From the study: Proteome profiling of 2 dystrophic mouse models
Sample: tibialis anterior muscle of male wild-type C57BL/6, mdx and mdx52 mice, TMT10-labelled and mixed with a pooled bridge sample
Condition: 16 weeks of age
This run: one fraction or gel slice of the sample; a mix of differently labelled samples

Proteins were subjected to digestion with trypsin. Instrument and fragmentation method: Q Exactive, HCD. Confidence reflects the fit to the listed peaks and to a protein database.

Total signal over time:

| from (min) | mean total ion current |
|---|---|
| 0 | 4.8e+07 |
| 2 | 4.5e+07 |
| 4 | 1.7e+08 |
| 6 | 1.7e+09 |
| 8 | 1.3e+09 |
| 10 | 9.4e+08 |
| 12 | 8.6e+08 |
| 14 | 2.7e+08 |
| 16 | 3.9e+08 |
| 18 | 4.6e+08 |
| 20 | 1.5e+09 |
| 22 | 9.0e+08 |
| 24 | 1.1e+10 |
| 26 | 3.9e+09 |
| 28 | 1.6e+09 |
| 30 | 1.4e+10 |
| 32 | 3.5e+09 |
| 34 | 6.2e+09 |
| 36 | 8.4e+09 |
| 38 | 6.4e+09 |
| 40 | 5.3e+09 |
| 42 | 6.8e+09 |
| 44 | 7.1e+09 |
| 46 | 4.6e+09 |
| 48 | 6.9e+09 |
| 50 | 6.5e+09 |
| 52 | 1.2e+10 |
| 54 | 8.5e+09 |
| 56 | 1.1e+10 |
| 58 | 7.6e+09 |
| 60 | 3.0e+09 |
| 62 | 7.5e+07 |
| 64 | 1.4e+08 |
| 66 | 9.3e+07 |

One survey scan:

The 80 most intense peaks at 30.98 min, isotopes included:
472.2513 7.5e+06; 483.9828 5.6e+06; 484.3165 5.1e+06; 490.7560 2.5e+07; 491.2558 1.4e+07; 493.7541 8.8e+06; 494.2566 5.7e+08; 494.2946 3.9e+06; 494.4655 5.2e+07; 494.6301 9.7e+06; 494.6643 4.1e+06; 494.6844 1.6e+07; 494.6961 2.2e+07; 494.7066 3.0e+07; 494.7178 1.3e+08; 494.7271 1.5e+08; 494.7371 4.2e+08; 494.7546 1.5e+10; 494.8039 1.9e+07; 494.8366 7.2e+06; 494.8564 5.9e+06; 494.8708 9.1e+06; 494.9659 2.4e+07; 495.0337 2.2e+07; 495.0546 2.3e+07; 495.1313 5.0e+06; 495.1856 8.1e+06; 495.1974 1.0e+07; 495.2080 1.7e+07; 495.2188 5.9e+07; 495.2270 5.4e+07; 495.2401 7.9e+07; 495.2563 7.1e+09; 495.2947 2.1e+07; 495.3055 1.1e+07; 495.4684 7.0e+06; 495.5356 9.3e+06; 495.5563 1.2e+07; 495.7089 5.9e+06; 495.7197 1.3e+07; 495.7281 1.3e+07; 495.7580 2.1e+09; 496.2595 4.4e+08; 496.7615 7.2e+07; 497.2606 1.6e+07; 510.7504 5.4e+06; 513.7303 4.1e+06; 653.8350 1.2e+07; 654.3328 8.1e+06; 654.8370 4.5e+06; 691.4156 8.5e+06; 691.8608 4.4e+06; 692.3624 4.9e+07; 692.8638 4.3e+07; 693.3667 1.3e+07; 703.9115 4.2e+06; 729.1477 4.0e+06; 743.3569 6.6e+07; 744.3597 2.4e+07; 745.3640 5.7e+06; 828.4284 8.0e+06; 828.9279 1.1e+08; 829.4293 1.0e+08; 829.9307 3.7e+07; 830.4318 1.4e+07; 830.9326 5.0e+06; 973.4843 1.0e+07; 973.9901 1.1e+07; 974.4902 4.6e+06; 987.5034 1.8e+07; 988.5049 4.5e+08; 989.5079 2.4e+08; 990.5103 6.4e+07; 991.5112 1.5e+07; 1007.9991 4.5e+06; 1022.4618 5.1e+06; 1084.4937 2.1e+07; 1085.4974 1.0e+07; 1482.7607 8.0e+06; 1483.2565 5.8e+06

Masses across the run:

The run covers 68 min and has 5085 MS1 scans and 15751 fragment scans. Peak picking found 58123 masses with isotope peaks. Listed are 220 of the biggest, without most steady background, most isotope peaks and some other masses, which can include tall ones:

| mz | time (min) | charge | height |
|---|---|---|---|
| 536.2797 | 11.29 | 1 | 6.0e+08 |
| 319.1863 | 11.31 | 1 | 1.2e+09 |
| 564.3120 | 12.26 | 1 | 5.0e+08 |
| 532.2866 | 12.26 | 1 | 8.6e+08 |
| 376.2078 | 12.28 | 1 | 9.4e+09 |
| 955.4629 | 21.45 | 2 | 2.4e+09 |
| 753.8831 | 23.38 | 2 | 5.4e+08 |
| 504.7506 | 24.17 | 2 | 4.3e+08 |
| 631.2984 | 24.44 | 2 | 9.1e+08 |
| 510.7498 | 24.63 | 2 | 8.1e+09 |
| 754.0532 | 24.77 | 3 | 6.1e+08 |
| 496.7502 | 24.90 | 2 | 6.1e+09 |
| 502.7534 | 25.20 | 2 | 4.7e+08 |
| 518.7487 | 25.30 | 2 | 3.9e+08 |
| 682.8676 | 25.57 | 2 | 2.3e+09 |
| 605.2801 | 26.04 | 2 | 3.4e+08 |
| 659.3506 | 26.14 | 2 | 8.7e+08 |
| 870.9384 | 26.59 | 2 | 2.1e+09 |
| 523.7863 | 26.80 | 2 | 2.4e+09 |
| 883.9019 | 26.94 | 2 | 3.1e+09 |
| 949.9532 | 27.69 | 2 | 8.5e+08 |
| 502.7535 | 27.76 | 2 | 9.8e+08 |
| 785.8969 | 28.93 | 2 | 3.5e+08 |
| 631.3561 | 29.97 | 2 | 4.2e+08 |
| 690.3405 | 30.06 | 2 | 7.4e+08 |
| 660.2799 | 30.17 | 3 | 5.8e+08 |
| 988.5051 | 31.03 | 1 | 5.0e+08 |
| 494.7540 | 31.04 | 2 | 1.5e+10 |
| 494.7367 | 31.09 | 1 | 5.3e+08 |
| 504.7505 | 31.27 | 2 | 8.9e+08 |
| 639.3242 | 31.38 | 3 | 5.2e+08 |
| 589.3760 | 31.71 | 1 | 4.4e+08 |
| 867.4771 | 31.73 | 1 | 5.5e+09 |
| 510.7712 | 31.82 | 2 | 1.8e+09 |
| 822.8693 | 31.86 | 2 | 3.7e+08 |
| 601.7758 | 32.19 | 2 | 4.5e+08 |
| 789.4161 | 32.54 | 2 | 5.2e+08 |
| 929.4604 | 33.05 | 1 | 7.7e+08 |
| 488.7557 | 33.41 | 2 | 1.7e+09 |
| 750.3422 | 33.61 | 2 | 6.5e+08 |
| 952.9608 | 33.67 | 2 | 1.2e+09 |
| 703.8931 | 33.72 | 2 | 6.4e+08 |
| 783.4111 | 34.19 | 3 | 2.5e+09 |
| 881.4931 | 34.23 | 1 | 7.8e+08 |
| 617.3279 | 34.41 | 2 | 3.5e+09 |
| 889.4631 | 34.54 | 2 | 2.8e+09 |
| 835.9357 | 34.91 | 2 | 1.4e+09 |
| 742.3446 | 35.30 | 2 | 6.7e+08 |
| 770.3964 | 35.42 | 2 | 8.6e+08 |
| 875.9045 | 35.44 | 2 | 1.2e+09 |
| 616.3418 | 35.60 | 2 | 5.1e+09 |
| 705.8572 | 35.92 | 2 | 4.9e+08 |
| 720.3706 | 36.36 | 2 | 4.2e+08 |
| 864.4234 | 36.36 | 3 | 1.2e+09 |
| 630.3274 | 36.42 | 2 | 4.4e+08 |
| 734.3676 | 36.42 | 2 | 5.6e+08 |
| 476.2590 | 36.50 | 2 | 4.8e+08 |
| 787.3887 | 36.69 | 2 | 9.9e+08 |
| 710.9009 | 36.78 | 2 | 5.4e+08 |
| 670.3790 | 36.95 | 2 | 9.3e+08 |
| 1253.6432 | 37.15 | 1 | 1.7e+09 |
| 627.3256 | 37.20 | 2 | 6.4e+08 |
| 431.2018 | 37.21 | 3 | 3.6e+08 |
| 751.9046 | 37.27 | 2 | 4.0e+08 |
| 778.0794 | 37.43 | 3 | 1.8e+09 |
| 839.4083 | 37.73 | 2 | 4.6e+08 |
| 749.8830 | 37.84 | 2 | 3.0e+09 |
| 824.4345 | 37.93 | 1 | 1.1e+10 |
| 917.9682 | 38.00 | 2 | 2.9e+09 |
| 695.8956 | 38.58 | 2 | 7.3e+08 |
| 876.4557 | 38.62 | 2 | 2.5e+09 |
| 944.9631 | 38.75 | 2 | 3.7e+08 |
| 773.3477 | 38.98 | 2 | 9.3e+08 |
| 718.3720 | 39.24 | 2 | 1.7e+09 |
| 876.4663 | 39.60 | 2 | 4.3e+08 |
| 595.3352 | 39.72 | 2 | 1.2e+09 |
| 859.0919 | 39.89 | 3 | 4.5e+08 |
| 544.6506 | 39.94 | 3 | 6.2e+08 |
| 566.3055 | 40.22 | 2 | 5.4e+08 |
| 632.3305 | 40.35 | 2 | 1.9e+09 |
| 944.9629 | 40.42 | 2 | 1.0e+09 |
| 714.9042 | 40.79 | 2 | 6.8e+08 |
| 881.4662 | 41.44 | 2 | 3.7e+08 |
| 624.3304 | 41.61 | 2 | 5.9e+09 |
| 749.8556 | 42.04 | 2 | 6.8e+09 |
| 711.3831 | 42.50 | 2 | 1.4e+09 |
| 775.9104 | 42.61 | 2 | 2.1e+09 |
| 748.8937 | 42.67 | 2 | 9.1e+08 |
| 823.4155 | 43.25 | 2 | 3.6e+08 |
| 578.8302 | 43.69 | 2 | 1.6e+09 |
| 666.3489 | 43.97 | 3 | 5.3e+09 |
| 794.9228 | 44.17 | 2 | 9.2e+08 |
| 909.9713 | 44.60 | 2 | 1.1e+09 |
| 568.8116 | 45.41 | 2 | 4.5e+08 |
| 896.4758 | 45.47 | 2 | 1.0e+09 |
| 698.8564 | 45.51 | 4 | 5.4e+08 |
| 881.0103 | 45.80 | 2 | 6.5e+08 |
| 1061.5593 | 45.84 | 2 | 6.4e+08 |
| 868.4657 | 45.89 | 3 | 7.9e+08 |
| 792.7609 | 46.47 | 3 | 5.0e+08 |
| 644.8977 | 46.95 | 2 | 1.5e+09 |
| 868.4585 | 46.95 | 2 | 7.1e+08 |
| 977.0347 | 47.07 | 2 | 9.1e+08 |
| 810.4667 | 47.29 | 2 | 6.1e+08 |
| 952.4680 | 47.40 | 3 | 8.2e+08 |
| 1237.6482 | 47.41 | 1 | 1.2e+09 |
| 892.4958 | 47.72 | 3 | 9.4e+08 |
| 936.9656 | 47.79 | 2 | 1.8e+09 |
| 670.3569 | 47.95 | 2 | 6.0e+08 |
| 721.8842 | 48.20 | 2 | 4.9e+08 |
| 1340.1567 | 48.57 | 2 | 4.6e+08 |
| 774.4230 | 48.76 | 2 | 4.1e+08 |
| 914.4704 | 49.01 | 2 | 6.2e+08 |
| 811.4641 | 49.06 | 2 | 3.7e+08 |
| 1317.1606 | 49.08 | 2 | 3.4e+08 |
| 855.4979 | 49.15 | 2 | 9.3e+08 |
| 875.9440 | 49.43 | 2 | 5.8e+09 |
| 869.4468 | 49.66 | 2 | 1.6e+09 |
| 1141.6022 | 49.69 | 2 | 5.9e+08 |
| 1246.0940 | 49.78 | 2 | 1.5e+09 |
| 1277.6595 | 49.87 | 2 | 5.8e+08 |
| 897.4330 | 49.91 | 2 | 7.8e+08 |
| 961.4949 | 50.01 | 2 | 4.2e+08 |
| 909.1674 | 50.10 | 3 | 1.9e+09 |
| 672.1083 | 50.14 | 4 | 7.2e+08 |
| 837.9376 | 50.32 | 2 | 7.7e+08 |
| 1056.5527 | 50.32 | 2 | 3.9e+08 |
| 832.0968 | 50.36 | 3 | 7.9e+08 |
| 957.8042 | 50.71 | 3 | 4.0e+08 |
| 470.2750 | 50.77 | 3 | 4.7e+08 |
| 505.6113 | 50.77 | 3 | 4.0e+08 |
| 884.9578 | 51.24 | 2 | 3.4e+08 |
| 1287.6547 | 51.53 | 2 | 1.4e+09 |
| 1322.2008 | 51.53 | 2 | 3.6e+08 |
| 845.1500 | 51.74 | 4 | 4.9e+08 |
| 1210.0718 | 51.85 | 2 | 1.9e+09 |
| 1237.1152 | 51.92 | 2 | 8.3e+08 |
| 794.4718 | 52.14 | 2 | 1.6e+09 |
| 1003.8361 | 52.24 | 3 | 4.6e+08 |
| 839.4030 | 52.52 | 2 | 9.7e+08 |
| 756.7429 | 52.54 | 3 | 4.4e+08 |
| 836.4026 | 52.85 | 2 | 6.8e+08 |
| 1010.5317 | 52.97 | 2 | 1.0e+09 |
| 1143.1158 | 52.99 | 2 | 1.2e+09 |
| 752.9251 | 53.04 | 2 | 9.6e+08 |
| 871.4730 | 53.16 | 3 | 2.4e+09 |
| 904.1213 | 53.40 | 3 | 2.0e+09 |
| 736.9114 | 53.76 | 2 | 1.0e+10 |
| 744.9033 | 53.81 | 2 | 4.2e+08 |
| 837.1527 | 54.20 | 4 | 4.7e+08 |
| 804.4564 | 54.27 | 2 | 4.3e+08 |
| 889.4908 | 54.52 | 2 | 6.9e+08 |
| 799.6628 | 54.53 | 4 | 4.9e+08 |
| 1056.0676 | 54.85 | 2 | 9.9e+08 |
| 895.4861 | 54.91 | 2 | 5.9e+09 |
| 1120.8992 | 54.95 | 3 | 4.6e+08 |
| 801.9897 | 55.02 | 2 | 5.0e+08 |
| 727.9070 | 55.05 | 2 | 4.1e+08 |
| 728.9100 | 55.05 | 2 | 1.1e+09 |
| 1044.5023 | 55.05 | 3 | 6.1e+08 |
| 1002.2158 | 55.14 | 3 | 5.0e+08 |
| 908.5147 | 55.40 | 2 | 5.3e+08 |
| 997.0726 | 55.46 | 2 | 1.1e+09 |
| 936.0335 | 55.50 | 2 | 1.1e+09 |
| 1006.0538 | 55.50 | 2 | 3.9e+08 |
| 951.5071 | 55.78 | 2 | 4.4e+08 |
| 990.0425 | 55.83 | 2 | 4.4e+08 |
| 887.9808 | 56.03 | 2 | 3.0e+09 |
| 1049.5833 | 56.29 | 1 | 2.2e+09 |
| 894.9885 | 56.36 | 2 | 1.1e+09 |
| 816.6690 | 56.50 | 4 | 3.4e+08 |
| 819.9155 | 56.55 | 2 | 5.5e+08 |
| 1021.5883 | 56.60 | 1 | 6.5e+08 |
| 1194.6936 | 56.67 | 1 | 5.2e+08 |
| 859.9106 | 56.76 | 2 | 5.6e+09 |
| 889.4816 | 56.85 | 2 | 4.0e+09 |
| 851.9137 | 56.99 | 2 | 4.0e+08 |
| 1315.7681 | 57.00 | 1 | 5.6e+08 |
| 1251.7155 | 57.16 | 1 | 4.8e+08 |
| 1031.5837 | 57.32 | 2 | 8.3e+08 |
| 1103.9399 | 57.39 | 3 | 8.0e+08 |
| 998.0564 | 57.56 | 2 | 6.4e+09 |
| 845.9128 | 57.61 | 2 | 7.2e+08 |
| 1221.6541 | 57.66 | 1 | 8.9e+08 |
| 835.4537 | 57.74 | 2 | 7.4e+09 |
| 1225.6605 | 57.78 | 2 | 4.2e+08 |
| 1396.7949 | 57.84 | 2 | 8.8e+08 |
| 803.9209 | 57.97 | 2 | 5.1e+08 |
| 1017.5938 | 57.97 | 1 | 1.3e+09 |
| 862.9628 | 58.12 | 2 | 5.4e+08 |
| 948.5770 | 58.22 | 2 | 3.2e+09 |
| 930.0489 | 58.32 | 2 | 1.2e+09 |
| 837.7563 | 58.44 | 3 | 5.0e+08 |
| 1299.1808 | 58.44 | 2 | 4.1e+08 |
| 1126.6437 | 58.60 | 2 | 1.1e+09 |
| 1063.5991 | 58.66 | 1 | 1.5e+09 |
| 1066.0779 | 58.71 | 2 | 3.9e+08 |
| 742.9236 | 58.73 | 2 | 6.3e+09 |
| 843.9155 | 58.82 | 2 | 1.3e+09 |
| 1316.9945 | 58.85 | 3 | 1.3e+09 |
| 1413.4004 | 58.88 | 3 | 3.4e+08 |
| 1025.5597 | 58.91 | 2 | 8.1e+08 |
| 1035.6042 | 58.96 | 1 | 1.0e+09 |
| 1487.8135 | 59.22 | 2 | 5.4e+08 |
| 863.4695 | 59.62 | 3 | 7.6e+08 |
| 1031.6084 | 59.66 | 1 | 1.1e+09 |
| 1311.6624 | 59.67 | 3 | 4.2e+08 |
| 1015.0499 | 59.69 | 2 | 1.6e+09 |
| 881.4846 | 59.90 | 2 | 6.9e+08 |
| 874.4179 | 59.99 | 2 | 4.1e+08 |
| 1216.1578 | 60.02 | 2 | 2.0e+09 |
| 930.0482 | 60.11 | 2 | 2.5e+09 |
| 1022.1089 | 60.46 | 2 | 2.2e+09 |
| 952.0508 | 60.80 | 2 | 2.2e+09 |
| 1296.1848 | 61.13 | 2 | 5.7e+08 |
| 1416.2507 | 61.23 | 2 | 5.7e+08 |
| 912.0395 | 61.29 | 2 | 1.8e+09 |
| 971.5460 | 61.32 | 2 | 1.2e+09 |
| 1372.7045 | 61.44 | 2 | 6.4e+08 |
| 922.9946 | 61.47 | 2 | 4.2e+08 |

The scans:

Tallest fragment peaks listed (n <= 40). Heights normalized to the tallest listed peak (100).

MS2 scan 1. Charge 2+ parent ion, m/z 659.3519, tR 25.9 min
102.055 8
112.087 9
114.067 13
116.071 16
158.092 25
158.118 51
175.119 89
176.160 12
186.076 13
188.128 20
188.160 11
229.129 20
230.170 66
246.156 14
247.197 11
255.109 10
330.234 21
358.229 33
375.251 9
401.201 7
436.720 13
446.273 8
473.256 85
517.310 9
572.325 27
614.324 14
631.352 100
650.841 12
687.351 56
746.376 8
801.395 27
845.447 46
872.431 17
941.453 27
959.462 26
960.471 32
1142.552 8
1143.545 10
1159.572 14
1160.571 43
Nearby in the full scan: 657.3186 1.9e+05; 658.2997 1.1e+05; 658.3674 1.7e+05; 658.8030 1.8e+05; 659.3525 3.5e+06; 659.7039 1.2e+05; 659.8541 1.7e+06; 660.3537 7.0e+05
Best candidate: [TMT6plex]-QDVDNASLAR
Confidence: 0.99
Interpreted peaks: {"175.119": "y1", "246.156": "y2", "446.273": "y4", "517.310": "y5", "631.352": "y6", "746.376": "y7", "845.447": "y8", "960.471": "y9", "358.229": "b1", "473.256": "b2", "572.325": "b3", "687.351": "b4", "801.395": "b5", "872.431": "b6", "959.462": "b7", "158.092": "y1-NH3", "229.129": "y2-NH3", "614.324": "y6-NH3", "941.453": "b7-H2O", "330.234": "a1", "650.841": "precursor-NH3 2+", "112.087": "imm. R-NH3", "230.170": "cleaved tag"}

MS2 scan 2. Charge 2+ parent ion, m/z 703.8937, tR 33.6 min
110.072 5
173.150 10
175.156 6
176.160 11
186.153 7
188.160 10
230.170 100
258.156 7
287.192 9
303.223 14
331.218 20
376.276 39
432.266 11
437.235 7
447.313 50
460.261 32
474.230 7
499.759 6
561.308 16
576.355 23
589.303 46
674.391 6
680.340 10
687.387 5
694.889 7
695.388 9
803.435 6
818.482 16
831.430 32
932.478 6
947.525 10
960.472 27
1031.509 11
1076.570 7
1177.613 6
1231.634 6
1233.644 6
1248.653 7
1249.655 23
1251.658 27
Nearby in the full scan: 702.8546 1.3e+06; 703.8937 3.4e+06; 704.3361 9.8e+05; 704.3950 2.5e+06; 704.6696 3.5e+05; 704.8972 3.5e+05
Best candidate: [TMT6plex]-TEELEEAK[TMT6plex]
Confidence: 0.99
Interpreted peaks: {"376.276": "y1", "447.313": "y2", "576.355": "y3", "818.482": "y5", "947.525": "y6", "1076.570": "y7", "331.218": "b1", "460.261": "b2", "589.303": "b3", "831.430": "b5", "960.472": "b6", "1031.509": "b7", "687.387": "y4-H2O", "303.223": "a1", "432.266": "a2", "561.308": "a3", "803.435": "a5", "932.478": "a6", "694.889": "precursor-H2O 2+", "230.170": "cleaved tag", "695.388": "precursor-H2O 2+ isotope"}

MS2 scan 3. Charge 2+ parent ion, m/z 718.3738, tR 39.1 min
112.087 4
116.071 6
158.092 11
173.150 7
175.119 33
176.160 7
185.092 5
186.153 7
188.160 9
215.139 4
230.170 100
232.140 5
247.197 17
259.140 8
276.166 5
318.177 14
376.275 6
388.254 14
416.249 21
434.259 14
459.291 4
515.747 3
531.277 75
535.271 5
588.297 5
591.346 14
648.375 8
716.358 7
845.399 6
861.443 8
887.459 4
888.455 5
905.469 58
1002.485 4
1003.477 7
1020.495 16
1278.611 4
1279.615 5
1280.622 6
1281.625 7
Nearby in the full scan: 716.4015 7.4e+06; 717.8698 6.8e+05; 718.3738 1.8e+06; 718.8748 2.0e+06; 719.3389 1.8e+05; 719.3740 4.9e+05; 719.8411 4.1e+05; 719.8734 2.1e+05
Best candidate: [TMT6plex]-WN[Deamidated]GQETTLTR
Confidence: 0.99
Interpreted peaks: {"175.119": "y1", "276.166": "y2", "591.346": "y5", "905.469": "y8", "1020.495": "y9", "416.249": "b1", "531.277": "b2", "588.297": "b3", "716.358": "b4", "845.399": "b5", "158.092": "y1-NH3", "259.140": "y2-NH3", "887.459": "y8-H2O", "1002.485": "y9-H2O", "1003.477": "y9-NH3", "388.254": "a1", "215.139": "internal TL", "112.087": "imm. R-NH3", "230.170": "cleaved tag"}

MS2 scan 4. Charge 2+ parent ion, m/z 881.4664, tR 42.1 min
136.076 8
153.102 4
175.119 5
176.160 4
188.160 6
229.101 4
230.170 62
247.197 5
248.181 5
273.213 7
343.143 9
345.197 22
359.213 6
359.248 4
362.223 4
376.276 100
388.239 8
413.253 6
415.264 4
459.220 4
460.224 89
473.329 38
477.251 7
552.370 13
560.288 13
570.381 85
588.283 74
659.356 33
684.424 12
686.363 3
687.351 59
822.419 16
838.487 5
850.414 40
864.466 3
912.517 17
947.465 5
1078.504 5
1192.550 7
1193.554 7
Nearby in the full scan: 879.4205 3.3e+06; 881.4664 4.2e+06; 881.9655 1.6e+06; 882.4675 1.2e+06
Best candidate: [TMT6plex]-DDQVYPMNPPK[TMT6plex]
Confidence: 0.99
Interpreted peaks: {"376.276": "y1", "473.329": "y2", "570.381": "y3", "684.424": "y4", "912.517": "y6", "345.197": "b1", "460.224": "b2", "588.283": "b3", "687.351": "b4", "850.414": "b5", "947.465": "b6", "1078.504": "b7", "1192.550": "b8", "359.248": "y1-NH3", "552.370": "y3-H2O", "560.288": "a3", "659.356": "a4", "822.419": "a5", "229.101": "internal PM", "343.143": "internal PMN", "136.076": "imm. Y", "230.170": "cleaved tag", "1193.554": "b8 isotope"}

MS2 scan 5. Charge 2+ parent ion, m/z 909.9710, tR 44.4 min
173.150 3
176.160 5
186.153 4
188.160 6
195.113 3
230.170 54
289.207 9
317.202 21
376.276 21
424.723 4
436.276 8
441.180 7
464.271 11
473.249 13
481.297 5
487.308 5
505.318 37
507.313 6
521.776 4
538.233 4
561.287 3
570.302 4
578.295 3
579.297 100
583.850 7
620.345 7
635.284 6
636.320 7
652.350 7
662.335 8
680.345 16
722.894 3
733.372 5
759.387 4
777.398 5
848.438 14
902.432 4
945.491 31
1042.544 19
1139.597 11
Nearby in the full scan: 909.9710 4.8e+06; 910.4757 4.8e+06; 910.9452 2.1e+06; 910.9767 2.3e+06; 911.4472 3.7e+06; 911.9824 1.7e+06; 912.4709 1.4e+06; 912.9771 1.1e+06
Best candidate: [TMT6plex]-SFDTPPPPMDEK[TMT6plex]
Confidence: 0.99
Interpreted peaks: {"376.276": "y1", "505.318": "y2", "620.345": "y3", "848.438": "y5", "945.491": "y6", "473.249": "y6 2+", "1042.544": "y7", "521.776": "y7 2+", "1139.597": "y8", "570.302": "y8 2+", "317.202": "b1", "464.271": "b2", "579.297": "b3", "680.345": "b4", "777.398": "b5", "487.308": "y2-H2O", "733.372": "y4-H2O", "561.287": "b3-H2O", "662.335": "b4-H2O", "759.387": "b5-H2O", "289.207": "a1", "436.276": "a2", "652.350": "a4", "195.113": "internal PP", "441.180": "internal PPMD", "538.233": "internal PPPMD", "635.284": "internal PPPPMD", "230.170": "cleaved tag"}

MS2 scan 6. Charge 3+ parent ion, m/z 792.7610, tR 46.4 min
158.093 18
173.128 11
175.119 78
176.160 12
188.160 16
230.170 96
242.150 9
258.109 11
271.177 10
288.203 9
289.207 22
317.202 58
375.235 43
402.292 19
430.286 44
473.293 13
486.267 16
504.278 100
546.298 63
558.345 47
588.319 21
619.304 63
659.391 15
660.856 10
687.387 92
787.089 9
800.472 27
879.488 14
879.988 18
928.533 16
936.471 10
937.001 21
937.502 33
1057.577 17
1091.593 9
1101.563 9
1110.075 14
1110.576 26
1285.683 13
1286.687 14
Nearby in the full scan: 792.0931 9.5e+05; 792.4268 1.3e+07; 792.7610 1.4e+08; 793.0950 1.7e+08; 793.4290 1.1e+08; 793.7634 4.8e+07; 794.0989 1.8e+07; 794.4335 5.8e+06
Best candidate: [TMT6plex]-SIQEIQELDK[TMT6plex]DDESLR
Confidence: 0.99
Interpreted peaks: {"175.119": "y1", "288.203": "y2", "375.235": "y3", "504.278": "y4", "619.304": "y5", "1091.593": "y7", "546.298": "y7 2+", "317.202": "b1", "430.286": "b2", "558.345": "b3", "687.387": "b4", "800.472": "b5", "928.533": "b6", "1057.577": "b7", "1285.683": "b9", "879.488": "b11 2+", "937.001": "b12 2+", "158.093": "y1-NH3", "271.177": "y2-NH3", "486.267": "y4-H2O", "289.207": "a1", "402.292": "a2", "659.391": "a4", "787.089": "precursor-NH3 3+", "242.150": "internal IQ", "258.109": "internal QE", "473.293": "internal DK[TMT6plex]", "588.319": "internal DK[TMT6plex]D", "230.170": "cleaved tag", "879.988": "b11 2+ isotope", "937.502": "b12 2+ isotope", "1286.687": "b9 isotope"}

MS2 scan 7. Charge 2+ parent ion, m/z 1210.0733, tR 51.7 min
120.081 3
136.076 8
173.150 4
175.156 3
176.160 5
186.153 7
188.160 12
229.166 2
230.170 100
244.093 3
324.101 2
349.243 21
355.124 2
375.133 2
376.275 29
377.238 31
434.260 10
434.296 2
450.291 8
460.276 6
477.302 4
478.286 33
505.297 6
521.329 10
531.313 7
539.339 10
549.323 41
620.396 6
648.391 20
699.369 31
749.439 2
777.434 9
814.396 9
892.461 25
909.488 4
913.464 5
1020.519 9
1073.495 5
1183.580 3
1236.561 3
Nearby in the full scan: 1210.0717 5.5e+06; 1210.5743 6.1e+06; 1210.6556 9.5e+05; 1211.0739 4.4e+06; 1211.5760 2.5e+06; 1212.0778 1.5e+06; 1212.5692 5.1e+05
Best candidate: [TMT6plex]-FTAVEDQYYC[Carbamidomethyl]VDC[Carbamidomethyl]YK[TMT6plex]
Confidence: 0.99
Interpreted peaks: {"376.275": "y1", "539.339": "y2", "699.369": "y3", "814.396": "y4", "913.464": "y5", "1073.495": "y6", "1236.561": "y7", "377.238": "b1", "478.286": "b2", "549.323": "b3", "648.391": "b4", "777.434": "b5", "892.461": "b6", "1020.519": "b7", "1183.580": "b8", "460.276": "b2-H2O", "531.313": "b3-H2O", "349.243": "a1", "450.291": "a2", "521.329": "a3", "620.396": "a4", "749.439": "a5", "244.093": "internal DQ", "324.101": "internal YC[Carbamidomethyl]", "375.133": "internal C[Carbamidomethyl]VD", "120.081": "imm. F", "136.076": "imm. Y", "230.170": "cleaved tag"}

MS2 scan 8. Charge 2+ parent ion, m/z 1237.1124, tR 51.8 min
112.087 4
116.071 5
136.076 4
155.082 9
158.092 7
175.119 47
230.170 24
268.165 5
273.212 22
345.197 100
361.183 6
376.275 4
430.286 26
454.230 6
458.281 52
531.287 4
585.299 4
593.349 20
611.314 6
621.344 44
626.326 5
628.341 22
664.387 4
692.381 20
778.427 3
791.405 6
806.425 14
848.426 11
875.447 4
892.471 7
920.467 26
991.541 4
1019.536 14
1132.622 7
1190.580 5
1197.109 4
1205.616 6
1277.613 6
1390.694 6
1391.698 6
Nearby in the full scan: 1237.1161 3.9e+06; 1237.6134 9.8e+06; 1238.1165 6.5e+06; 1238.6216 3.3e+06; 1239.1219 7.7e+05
Best candidate: [TMT6plex]-DLYANNVLSGGTTM[Oxidation]YPGIADR
Confidence: 0.99
Interpreted peaks: {"175.119": "y1", "361.183": "y3", "531.287": "y5", "628.341": "y6", "791.405": "y7", "345.197": "b1", "458.281": "b2", "621.344": "b3", "692.381": "b4", "806.425": "b5", "920.467": "b6", "1019.536": "b7", "1132.622": "b8", "158.092": "y1-NH3", "611.314": "y6-NH3", "1190.580": "y12-CH4SO", "1277.613": "y13-CH4SO", "1390.694": "y14-CH4SO", "430.286": "a2", "593.349": "a3", "664.387": "a4", "778.427": "a5", "892.471": "a6", "991.541": "a7", "155.082": "internal PG", "268.165": "internal PGI", "454.230": "internal PGIAD", "112.087": "imm. R-NH3", "136.076": "imm. Y", "230.170": "cleaved tag", "1391.698": "y14-CH4SO isotope"}

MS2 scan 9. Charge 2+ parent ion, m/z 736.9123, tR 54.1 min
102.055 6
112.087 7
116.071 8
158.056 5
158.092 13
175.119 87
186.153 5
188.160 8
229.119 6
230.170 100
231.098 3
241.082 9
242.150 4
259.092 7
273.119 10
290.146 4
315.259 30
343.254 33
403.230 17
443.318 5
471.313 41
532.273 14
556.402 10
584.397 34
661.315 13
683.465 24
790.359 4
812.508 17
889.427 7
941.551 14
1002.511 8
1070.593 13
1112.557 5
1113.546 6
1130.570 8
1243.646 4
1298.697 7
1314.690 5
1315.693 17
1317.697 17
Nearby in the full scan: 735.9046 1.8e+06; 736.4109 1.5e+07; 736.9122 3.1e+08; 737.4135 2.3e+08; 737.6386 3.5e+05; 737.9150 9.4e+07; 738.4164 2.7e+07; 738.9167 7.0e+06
Best candidate: [TMT6plex]-IQLVEEELDR
Confidence: 0.99
Interpreted peaks: {"175.119": "y1", "290.146": "y2", "403.230": "y3", "532.273": "y4", "661.315": "y5", "790.359": "y6", "889.427": "y7", "1002.511": "y8", "1130.570": "y9", "343.254": "b1", "471.313": "b2", "584.397": "b3", "683.465": "b4", "812.508": "b5", "941.551": "b6", "1070.593": "b7", "1298.697": "b9", "158.092": "y1-NH3", "273.119": "y2-NH3", "1112.557": "y9-H2O", "1113.546": "y9-NH3", "315.259": "a1", "443.318": "a2", "556.402": "a3", "229.119": "internal VE", "231.098": "internal EE-CO", "241.082": "internal EE-H2O", "242.150": "internal QL", "259.092": "internal EE", "102.055": "imm. E", "112.087": "imm. R-NH3", "230.170": "cleaved tag"}

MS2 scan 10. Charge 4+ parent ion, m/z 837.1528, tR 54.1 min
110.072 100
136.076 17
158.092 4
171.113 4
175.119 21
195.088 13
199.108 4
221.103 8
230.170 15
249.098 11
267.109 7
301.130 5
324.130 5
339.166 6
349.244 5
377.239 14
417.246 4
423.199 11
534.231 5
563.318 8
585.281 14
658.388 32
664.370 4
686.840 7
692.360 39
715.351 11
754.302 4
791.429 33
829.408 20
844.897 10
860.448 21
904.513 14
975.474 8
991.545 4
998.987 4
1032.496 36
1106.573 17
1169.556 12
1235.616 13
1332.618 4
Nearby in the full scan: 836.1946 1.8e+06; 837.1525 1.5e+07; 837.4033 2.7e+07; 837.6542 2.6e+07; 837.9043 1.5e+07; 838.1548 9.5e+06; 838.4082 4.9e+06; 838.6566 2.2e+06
Best candidate: [TMT6plex]-FWEVISDEHGIDPTGTYHGDSDLQLER
Confidence: 0.99
Interpreted peaks: {"175.119": "y1", "417.246": "y3", "658.388": "y5", "860.448": "y7", "975.474": "y8", "1032.496": "y9", "1169.556": "y10", "585.281": "y10 2+", "1332.618": "y11", "844.897": "y15 2+", "377.239": "b1", "563.318": "b2", "692.360": "b3", "791.429": "b4", "904.513": "b5", "991.545": "b6", "1106.573": "b7", "1235.616": "b8", "686.840": "b9 2+", "715.351": "b10 2+", "829.408": "b12 2+", "158.092": "y1-NH3", "349.244": "a1", "664.370": "a3", "171.113": "internal GI", "195.088": "internal HG", "199.108": "internal PT", "249.098": "internal EH-H2O", "267.109": "internal EH", "301.130": "internal YH", "324.130": "internal EHG", "423.199": "internal HGID", "110.072": "imm. H", "136.076": "imm. Y", "230.170": "cleaved tag"}

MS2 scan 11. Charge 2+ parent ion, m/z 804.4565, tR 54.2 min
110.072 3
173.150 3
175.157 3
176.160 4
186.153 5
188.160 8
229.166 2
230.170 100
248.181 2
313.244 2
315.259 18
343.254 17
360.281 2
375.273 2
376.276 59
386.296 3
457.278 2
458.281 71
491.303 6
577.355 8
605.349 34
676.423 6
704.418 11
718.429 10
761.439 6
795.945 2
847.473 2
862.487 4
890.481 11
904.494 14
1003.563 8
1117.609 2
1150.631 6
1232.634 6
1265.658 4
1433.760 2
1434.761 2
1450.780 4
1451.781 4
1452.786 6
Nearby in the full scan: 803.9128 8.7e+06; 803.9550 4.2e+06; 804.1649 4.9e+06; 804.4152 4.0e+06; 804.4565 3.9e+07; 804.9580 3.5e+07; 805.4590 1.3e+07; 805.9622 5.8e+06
Best candidate: [TMT6plex]-IDFVGELNDK[TMT6plex]
Confidence: 0.99
Interpreted peaks: {"376.276": "y1", "491.303": "y2", "718.429": "y4", "847.473": "y5", "904.494": "y6", "1150.631": "y8", "1265.658": "y9", "343.254": "b1", "458.281": "b2", "605.349": "b3", "704.418": "b4", "761.439": "b5", "890.481": "b6", "1003.563": "b7", "1117.609": "b8", "1232.634": "b9", "315.259": "a1", "577.355": "a3", "676.423": "a4", "862.487": "a6", "795.945": "precursor-NH3 2+", "230.170": "cleaved tag"}

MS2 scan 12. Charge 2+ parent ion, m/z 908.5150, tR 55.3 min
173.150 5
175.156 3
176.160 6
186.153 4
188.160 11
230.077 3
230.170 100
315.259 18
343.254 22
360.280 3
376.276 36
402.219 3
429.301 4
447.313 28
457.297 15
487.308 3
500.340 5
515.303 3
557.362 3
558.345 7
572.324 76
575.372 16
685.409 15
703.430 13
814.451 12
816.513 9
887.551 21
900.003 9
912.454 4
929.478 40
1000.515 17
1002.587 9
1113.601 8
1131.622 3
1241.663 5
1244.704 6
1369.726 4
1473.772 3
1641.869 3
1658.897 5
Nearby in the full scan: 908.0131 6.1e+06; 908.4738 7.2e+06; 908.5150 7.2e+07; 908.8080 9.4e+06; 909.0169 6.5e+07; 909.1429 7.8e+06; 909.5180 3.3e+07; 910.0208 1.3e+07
Best candidate: [TMT6plex]-LNDLEDALQQAK[TMT6plex]
Confidence: 0.99
Interpreted peaks: {"376.276": "y1", "447.313": "y2", "575.372": "y3", "703.430": "y4", "816.513": "y5", "887.551": "y6", "1002.587": "y7", "1131.622": "y8", "1244.704": "y9", "1473.772": "y11", "343.254": "b1", "457.297": "b2", "572.324": "b3", "685.409": "b4", "814.451": "b5", "929.478": "b6", "1000.515": "b7", "1113.601": "b8", "1241.663": "b9", "1369.726": "b10", "557.362": "y3-H2O", "558.345": "y3-NH3", "912.454": "b6-NH3", "315.259": "a1", "429.301": "a2", "900.003": "precursor-NH3 2+", "230.077": "internal ND", "230.170": "cleaved tag"}

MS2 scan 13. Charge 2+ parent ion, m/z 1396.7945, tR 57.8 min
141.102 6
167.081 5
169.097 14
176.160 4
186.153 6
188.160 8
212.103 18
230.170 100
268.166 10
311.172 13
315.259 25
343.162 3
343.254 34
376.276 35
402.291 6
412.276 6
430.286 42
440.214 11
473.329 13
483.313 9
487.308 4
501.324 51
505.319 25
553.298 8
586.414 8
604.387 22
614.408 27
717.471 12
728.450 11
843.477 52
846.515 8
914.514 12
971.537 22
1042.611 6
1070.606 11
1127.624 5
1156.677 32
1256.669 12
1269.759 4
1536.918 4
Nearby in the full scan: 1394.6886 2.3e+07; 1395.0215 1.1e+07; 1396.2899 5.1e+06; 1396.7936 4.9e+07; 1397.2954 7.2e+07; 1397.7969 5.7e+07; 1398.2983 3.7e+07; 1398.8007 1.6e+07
Best candidate: [TMT6plex]-ISAINDAGVGEPAVIPNVEIVEK[TMT6plex]
Confidence: 0.99
Interpreted peaks: {"376.276": "y1", "505.319": "y2", "604.387": "y3", "717.471": "y4", "846.515": "y5", "1156.677": "y8", "1269.759": "y9", "1536.918": "y12", "343.254": "b1", "430.286": "b2", "501.324": "b3", "614.408": "b4", "728.450": "b5", "843.477": "b6", "914.514": "b7", "971.537": "b8", "1070.606": "b9", "1127.624": "b10", "1256.669": "b11", "487.308": "y2-H2O", "412.276": "b2-H2O", "483.313": "b3-H2O", "315.259": "a1", "402.291": "a2", "473.329": "a3", "586.414": "a4", "1042.611": "a9", "141.102": "internal PA-CO", "169.097": "internal PA", "212.103": "internal PN", "268.166": "internal PAV", "311.172": "internal PNV", "343.162": "internal IND", "440.214": "internal PNVE", "553.298": "internal PNVEI", "230.170": "cleaved tag"}

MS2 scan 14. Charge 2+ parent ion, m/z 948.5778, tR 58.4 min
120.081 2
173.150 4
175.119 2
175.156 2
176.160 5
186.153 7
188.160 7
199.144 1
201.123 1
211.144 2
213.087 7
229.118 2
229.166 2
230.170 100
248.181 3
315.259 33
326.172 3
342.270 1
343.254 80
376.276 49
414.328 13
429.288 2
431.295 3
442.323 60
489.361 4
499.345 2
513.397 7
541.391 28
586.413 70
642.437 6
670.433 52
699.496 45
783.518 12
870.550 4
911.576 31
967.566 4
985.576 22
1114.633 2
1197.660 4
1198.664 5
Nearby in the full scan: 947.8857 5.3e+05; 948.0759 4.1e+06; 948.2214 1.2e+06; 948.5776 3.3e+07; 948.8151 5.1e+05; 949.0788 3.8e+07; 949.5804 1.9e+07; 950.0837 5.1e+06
Best candidate: [TMT6plex]-LVVEISDPDLPLK[TMT6plex]
Confidence: 0.99
Interpreted peaks: {"376.276": "y1", "489.361": "y2", "586.413": "y3", "699.496": "y4", "911.576": "y6", "343.254": "b1", "442.323": "b2", "541.391": "b3", "670.433": "b4", "783.518": "b5", "870.550": "b6", "985.576": "b7", "1197.660": "b9", "967.566": "b7-H2O", "315.259": "a1", "414.328": "a2", "513.397": "a3", "642.437": "a4", "199.144": "internal VV", "201.123": "internal IS", "211.144": "internal LP", "213.087": "internal DP", "229.118": "internal VE", "326.172": "internal PDL", "230.170": "cleaved tag", "1198.664": "b9 isotope"}

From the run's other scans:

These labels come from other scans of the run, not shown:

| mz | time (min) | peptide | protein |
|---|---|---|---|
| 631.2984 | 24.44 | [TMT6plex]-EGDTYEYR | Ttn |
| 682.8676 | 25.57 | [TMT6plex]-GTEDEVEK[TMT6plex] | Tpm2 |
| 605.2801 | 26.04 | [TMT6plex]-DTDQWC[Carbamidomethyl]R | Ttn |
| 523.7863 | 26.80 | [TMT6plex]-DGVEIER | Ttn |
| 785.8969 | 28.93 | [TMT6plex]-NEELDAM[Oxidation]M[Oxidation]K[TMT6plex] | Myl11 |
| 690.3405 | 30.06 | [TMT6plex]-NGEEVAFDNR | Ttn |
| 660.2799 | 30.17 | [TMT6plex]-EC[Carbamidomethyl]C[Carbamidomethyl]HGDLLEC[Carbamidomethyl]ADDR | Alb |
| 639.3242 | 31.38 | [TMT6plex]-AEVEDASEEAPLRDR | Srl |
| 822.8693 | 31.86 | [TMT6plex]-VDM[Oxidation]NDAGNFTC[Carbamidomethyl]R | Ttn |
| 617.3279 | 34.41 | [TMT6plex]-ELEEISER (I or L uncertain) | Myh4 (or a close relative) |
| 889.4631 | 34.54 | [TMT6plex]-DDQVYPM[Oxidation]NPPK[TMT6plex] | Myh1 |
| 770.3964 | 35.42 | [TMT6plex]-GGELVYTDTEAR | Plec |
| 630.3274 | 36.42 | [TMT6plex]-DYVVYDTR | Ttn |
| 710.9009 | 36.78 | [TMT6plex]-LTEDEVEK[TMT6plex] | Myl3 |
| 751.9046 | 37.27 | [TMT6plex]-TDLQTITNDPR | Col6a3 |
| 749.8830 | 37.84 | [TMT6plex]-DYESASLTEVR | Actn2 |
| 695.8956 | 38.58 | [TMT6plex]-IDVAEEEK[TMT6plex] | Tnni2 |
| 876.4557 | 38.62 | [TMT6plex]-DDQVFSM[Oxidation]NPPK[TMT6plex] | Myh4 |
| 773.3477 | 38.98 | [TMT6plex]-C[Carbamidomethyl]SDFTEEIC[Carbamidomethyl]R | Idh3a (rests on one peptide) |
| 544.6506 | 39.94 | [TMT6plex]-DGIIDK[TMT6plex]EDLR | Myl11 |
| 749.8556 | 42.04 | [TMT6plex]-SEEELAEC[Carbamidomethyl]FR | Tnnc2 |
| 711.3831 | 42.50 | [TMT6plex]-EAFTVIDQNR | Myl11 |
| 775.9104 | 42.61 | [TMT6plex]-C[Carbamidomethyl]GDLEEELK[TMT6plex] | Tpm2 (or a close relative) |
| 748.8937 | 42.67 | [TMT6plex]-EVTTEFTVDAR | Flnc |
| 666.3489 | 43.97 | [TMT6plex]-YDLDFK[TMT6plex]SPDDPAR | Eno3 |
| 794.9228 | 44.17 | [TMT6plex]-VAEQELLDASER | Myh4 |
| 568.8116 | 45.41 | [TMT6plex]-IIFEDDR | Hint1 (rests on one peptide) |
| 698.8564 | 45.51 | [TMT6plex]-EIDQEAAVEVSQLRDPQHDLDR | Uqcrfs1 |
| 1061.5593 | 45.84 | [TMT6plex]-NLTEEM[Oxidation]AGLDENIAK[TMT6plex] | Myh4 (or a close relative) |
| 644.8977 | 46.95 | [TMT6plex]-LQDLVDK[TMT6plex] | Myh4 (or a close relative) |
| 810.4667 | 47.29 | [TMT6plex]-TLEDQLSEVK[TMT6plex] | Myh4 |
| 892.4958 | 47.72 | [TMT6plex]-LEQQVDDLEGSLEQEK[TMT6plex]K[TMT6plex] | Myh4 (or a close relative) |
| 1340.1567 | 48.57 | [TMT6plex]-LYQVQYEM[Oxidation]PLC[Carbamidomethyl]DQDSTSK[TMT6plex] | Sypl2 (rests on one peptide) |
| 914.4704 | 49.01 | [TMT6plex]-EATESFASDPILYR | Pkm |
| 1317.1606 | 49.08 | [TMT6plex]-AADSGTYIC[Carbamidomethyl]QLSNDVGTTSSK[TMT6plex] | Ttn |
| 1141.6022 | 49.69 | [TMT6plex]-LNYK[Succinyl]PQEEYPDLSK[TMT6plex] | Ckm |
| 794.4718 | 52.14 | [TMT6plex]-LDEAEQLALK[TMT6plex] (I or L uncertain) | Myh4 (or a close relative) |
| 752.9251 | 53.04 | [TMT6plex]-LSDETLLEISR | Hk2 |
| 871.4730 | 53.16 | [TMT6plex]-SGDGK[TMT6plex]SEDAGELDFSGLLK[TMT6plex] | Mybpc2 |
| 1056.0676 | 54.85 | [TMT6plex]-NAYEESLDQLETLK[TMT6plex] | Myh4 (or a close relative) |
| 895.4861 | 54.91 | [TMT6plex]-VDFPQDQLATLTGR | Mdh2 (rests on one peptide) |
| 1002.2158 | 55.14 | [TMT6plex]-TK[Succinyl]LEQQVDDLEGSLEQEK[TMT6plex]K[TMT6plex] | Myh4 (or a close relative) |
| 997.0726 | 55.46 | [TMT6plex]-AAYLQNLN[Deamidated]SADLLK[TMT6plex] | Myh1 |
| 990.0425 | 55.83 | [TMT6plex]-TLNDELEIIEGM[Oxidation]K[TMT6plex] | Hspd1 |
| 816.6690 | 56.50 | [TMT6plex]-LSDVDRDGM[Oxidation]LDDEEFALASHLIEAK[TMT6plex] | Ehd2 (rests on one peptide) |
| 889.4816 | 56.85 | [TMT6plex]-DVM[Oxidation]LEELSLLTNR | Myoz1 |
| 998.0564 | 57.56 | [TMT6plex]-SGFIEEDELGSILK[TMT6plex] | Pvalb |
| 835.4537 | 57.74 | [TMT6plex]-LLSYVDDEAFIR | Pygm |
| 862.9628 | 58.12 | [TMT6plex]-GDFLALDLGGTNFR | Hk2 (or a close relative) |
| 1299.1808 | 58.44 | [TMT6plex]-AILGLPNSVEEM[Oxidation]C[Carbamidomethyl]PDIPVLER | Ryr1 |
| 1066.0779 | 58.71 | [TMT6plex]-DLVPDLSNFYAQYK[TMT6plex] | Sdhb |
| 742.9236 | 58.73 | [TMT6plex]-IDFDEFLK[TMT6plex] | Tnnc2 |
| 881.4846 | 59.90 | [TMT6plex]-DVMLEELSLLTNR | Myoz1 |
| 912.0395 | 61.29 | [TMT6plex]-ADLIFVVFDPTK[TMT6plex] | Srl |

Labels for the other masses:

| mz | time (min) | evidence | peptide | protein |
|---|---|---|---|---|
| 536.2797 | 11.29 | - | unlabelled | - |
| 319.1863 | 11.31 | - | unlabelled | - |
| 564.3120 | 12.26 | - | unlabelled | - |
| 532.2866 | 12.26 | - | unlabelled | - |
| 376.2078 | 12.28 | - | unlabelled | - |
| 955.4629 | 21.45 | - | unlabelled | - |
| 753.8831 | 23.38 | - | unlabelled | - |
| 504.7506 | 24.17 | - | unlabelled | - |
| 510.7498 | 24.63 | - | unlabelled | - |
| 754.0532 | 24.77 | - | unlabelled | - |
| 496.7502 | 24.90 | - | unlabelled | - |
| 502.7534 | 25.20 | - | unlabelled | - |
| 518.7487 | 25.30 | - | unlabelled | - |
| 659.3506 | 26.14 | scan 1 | [TMT6plex]-QDVDNASLAR | Vim |
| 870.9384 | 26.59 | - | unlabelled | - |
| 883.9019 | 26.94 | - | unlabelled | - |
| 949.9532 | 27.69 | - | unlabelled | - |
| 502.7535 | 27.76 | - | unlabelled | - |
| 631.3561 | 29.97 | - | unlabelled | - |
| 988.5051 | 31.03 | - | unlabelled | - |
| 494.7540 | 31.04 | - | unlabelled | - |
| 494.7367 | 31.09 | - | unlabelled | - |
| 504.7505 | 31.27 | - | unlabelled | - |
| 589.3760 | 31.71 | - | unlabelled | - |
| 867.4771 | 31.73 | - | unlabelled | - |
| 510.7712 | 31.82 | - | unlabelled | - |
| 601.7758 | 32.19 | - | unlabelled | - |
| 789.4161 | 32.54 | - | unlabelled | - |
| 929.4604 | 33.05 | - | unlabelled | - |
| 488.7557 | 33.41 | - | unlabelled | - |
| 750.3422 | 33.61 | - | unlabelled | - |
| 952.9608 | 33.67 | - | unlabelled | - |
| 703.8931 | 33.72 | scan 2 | [TMT6plex]-TEELEEAK[TMT6plex] | Myh4 (or a close relative) |
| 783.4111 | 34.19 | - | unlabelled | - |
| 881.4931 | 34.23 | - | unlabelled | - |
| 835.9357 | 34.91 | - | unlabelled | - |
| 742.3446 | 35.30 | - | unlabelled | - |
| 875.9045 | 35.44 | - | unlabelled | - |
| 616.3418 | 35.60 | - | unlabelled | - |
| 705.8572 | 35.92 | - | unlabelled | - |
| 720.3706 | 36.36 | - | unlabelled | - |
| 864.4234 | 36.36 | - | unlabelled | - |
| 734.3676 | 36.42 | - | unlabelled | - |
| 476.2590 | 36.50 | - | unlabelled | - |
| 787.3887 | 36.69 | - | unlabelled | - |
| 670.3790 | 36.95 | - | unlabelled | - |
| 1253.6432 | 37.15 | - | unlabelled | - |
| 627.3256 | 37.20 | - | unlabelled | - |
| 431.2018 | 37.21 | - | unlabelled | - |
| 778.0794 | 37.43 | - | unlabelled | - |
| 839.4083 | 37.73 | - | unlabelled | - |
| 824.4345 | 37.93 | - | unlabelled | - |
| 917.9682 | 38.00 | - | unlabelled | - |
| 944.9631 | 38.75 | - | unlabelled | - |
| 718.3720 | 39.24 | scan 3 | [TMT6plex]-WN[Deamidated]GQETTLTR | Fabp3 |
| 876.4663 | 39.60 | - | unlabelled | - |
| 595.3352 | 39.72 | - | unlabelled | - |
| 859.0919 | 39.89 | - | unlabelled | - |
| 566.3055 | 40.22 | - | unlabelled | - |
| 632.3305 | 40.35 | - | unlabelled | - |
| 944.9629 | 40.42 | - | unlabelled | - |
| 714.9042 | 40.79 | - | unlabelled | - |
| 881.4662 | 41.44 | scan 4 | [TMT6plex]-DDQVYPMNPPK[TMT6plex] | Myh1 |
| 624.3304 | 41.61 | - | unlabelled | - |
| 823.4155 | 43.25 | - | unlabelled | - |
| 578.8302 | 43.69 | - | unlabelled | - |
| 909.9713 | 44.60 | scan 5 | [TMT6plex]-SFDTPPPPMDEK[TMT6plex] | Pgam2 |
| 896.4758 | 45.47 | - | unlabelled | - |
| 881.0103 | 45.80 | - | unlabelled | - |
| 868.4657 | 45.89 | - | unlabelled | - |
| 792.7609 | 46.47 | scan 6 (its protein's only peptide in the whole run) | [TMT6plex]-SIQEIQELDK[TMT6plex]DDESLR | Arhgdia (rests on one peptide) |
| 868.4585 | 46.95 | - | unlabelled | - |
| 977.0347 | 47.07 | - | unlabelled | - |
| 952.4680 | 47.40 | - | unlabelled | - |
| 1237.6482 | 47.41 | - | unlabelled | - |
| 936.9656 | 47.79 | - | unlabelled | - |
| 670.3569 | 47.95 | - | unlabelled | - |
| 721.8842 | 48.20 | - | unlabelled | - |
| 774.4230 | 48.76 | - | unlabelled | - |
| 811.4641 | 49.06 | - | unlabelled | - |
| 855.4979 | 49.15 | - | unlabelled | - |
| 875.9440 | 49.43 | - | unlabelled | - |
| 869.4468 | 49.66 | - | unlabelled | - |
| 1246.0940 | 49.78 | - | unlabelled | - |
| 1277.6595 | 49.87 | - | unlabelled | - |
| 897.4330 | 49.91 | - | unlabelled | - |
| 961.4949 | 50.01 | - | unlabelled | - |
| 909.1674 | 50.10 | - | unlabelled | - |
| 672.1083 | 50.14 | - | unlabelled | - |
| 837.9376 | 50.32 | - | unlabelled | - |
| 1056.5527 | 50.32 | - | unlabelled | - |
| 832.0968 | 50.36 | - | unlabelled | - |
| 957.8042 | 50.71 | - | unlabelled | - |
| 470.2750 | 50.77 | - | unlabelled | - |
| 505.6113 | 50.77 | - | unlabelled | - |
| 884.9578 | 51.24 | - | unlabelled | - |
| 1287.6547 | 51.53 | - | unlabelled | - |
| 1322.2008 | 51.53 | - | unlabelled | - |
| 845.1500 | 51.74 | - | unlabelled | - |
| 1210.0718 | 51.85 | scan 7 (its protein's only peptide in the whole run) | [TMT6plex]-FTAVEDQYYC[Carbamidomethyl]VDC[Carbamidomethyl]YK[TMT6plex] | Fhl1 (rests on one peptide) |
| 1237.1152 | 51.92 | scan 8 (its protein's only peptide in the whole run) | [TMT6plex]-DLYANNVLSGGTTM[Oxidation]YPGIADR | Acta2 (or a close relative) (rests on one peptide) |
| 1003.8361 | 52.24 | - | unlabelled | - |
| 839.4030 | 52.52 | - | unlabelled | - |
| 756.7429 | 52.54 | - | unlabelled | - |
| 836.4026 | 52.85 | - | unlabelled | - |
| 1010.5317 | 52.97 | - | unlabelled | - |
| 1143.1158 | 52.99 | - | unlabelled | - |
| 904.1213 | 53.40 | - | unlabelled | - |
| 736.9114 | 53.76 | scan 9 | [TMT6plex]-IQLVEEELDR | Tpm1 (or a close relative) |
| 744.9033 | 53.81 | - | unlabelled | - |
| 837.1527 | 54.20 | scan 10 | [TMT6plex]-FWEVISDEHGIDPTGTYHGDSDLQLER | Tubb4b (or a close relative) |
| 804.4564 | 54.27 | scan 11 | [TMT6plex]-IDFVGELNDK[TMT6plex] | Npepps |
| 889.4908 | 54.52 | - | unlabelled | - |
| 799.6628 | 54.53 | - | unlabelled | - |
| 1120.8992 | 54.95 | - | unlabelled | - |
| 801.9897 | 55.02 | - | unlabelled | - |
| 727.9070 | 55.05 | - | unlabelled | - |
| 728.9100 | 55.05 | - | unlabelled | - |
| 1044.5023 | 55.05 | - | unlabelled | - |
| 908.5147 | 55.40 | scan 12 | [TMT6plex]-LNDLEDALQQAK[TMT6plex] | KRT1 of Homo sapiens (or a close relative), a contaminant |
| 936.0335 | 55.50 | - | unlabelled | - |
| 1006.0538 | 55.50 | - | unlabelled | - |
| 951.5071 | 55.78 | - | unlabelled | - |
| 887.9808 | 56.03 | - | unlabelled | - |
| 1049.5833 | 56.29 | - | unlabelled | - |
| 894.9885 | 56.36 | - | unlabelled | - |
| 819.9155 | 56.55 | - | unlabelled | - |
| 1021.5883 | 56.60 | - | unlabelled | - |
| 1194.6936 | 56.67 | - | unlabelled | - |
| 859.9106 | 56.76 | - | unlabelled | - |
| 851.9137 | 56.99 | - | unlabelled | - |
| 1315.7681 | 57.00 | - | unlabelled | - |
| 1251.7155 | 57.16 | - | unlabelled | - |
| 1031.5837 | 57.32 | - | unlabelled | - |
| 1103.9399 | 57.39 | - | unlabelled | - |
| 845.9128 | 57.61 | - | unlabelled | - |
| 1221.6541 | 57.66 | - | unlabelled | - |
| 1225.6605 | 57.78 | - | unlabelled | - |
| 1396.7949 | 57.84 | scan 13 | [TMT6plex]-ISAINDAGVGEPAVIPNVEIVEK[TMT6plex] | Ttn |
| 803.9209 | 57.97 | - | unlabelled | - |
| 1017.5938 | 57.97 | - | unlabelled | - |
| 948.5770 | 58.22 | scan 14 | [TMT6plex]-LVVEISDPDLPLK[TMT6plex] | Mybpc2 |
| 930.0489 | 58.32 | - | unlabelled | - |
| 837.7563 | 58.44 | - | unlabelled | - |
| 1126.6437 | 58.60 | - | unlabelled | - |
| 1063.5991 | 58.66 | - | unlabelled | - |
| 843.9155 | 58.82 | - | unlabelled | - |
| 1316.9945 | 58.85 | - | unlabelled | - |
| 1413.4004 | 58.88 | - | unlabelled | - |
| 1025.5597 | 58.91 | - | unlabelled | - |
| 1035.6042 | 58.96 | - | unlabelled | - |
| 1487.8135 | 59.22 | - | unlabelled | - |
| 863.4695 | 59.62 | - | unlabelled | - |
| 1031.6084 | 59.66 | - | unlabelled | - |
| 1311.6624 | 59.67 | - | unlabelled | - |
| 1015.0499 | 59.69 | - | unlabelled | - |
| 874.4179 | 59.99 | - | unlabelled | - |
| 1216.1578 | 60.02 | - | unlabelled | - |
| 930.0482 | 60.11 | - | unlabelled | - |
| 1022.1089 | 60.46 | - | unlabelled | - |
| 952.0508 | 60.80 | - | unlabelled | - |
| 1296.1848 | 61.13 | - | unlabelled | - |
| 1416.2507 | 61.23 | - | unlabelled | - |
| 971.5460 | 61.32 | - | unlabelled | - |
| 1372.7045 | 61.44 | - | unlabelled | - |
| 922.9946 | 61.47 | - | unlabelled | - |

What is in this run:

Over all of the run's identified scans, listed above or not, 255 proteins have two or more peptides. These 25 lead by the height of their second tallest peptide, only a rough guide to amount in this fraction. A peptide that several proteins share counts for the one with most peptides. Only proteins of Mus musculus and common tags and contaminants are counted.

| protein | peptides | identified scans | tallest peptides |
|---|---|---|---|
| Troponin C, skeletal muscle (Tnnc2, P20801) | 9 | 19 | 6.8e+09 6.3e+09 2.7e+08 |
| Actin, alpha skeletal muscle (Acta1, P68134) | 14 | 35 | 3.5e+09 3.2e+09 2.9e+09 |
| Myosin-4 (Myh4, Q5SX39) | 83 | 149 | 3.5e+09 2.7e+09 2.5e+09 |
| Myosin-binding protein C, fast-type (Mybpc2, Q5XKE0) | 12 | 19 | 3.2e+09 2.4e+09 9.6e+07 |
| Tropomyosin beta chain (Tpm2, P58774) | 5 | 11 | 2.3e+09 2.1e+09 7.9e+06 |
| Myosin-1 (Myh1, Q5SX40) | 24 | 36 | 2.8e+09 1.1e+09 2.5e+08 |
| Titin (Ttn, A2ASS6) | 168 | 225 | 2.4e+09 9.1e+08 8.8e+08 |
| Myosin regulatory light chain 11 (Myl11, P97457) | 14 | 36 | 1.4e+09 6.2e+08 3.5e+08 |
| Hexokinase-2 (Hk2, O08528) | 5 | 5 | 9.6e+08 5.4e+08 4.1e+07 |
| Sarcalumenin (Srl, Q7TQ48) | 7 | 9 | 1.8e+09 5.2e+08 1.3e+07 |
| Pyruvate kinase PKM (Pkm, P52480) | 8 | 8 | 6.2e+08 3.4e+08 1.9e+08 |
| Creatine kinase M-type (Ckm, P07310) | 11 | 18 | 5.9e+08 3.3e+08 2.3e+08 |
| Beta-enolase (Eno3, P21550) | 6 | 12 | 5.3e+09 3.3e+08 8.3e+07 |
| Tropomyosin alpha-1 chain (Tpm1, P58771) | 15 | 32 | 1.0e+10 3.0e+08 2.6e+08 |
| Parvalbumin alpha (Pvalb, P32848) | 3 | 9 | 6.4e+09 3.0e+08 1.8e+06 |
| Troponin I, fast skeletal muscle (Tnni2, P13412) | 3 | 8 | 7.3e+08 3.0e+08 8.6e+07 |
| Fatty acid-binding protein, heart (Fabp3, P11404) | 3 | 6 | 1.7e+09 3.0e+08 3.3e+06 |
| 60 kDa heat shock protein, mitochondrial (Hspd1, P63038) | 3 | 6 | 4.4e+08 2.3e+08 0 |
| Filamin-C (Flnc, Q8VHX6) | 14 | 22 | 9.1e+08 2.0e+08 7.5e+07 |
| F-actin-capping protein subunit beta (Capzb, P47757) | 4 | 6 | 1.2e+09 2.0e+08 6.2e+06 |
| Collagen alpha-3(VI) chain (Col6a3, E9PWQ3) | 9 | 9 | 4.0e+08 1.8e+08 3.2e+07 |
| Sarcoplasmic/endoplasmic reticulum calcium ATPase 1 (Atp2a1, Q8R429) | 20 | 26 | 3.2e+08 1.7e+08 1.2e+08 |
| Glycogen phosphorylase, muscle form (Pygm, Q9WUB3) | 8 | 11 | 7.4e+09 1.6e+08 4.4e+07 |
| Alpha-actinin-2 (Actn2, Q9JI91) | 16 | 23 | 3.0e+09 1.2e+08 8.4e+07 |
| Succinyl-CoA:3-ketoacid coenzyme A transferase 1, mitochondrial (Oxct1, Q9D0K2) | 4 | 6 | 2.5e+08 1.1e+08 1.1e+07 |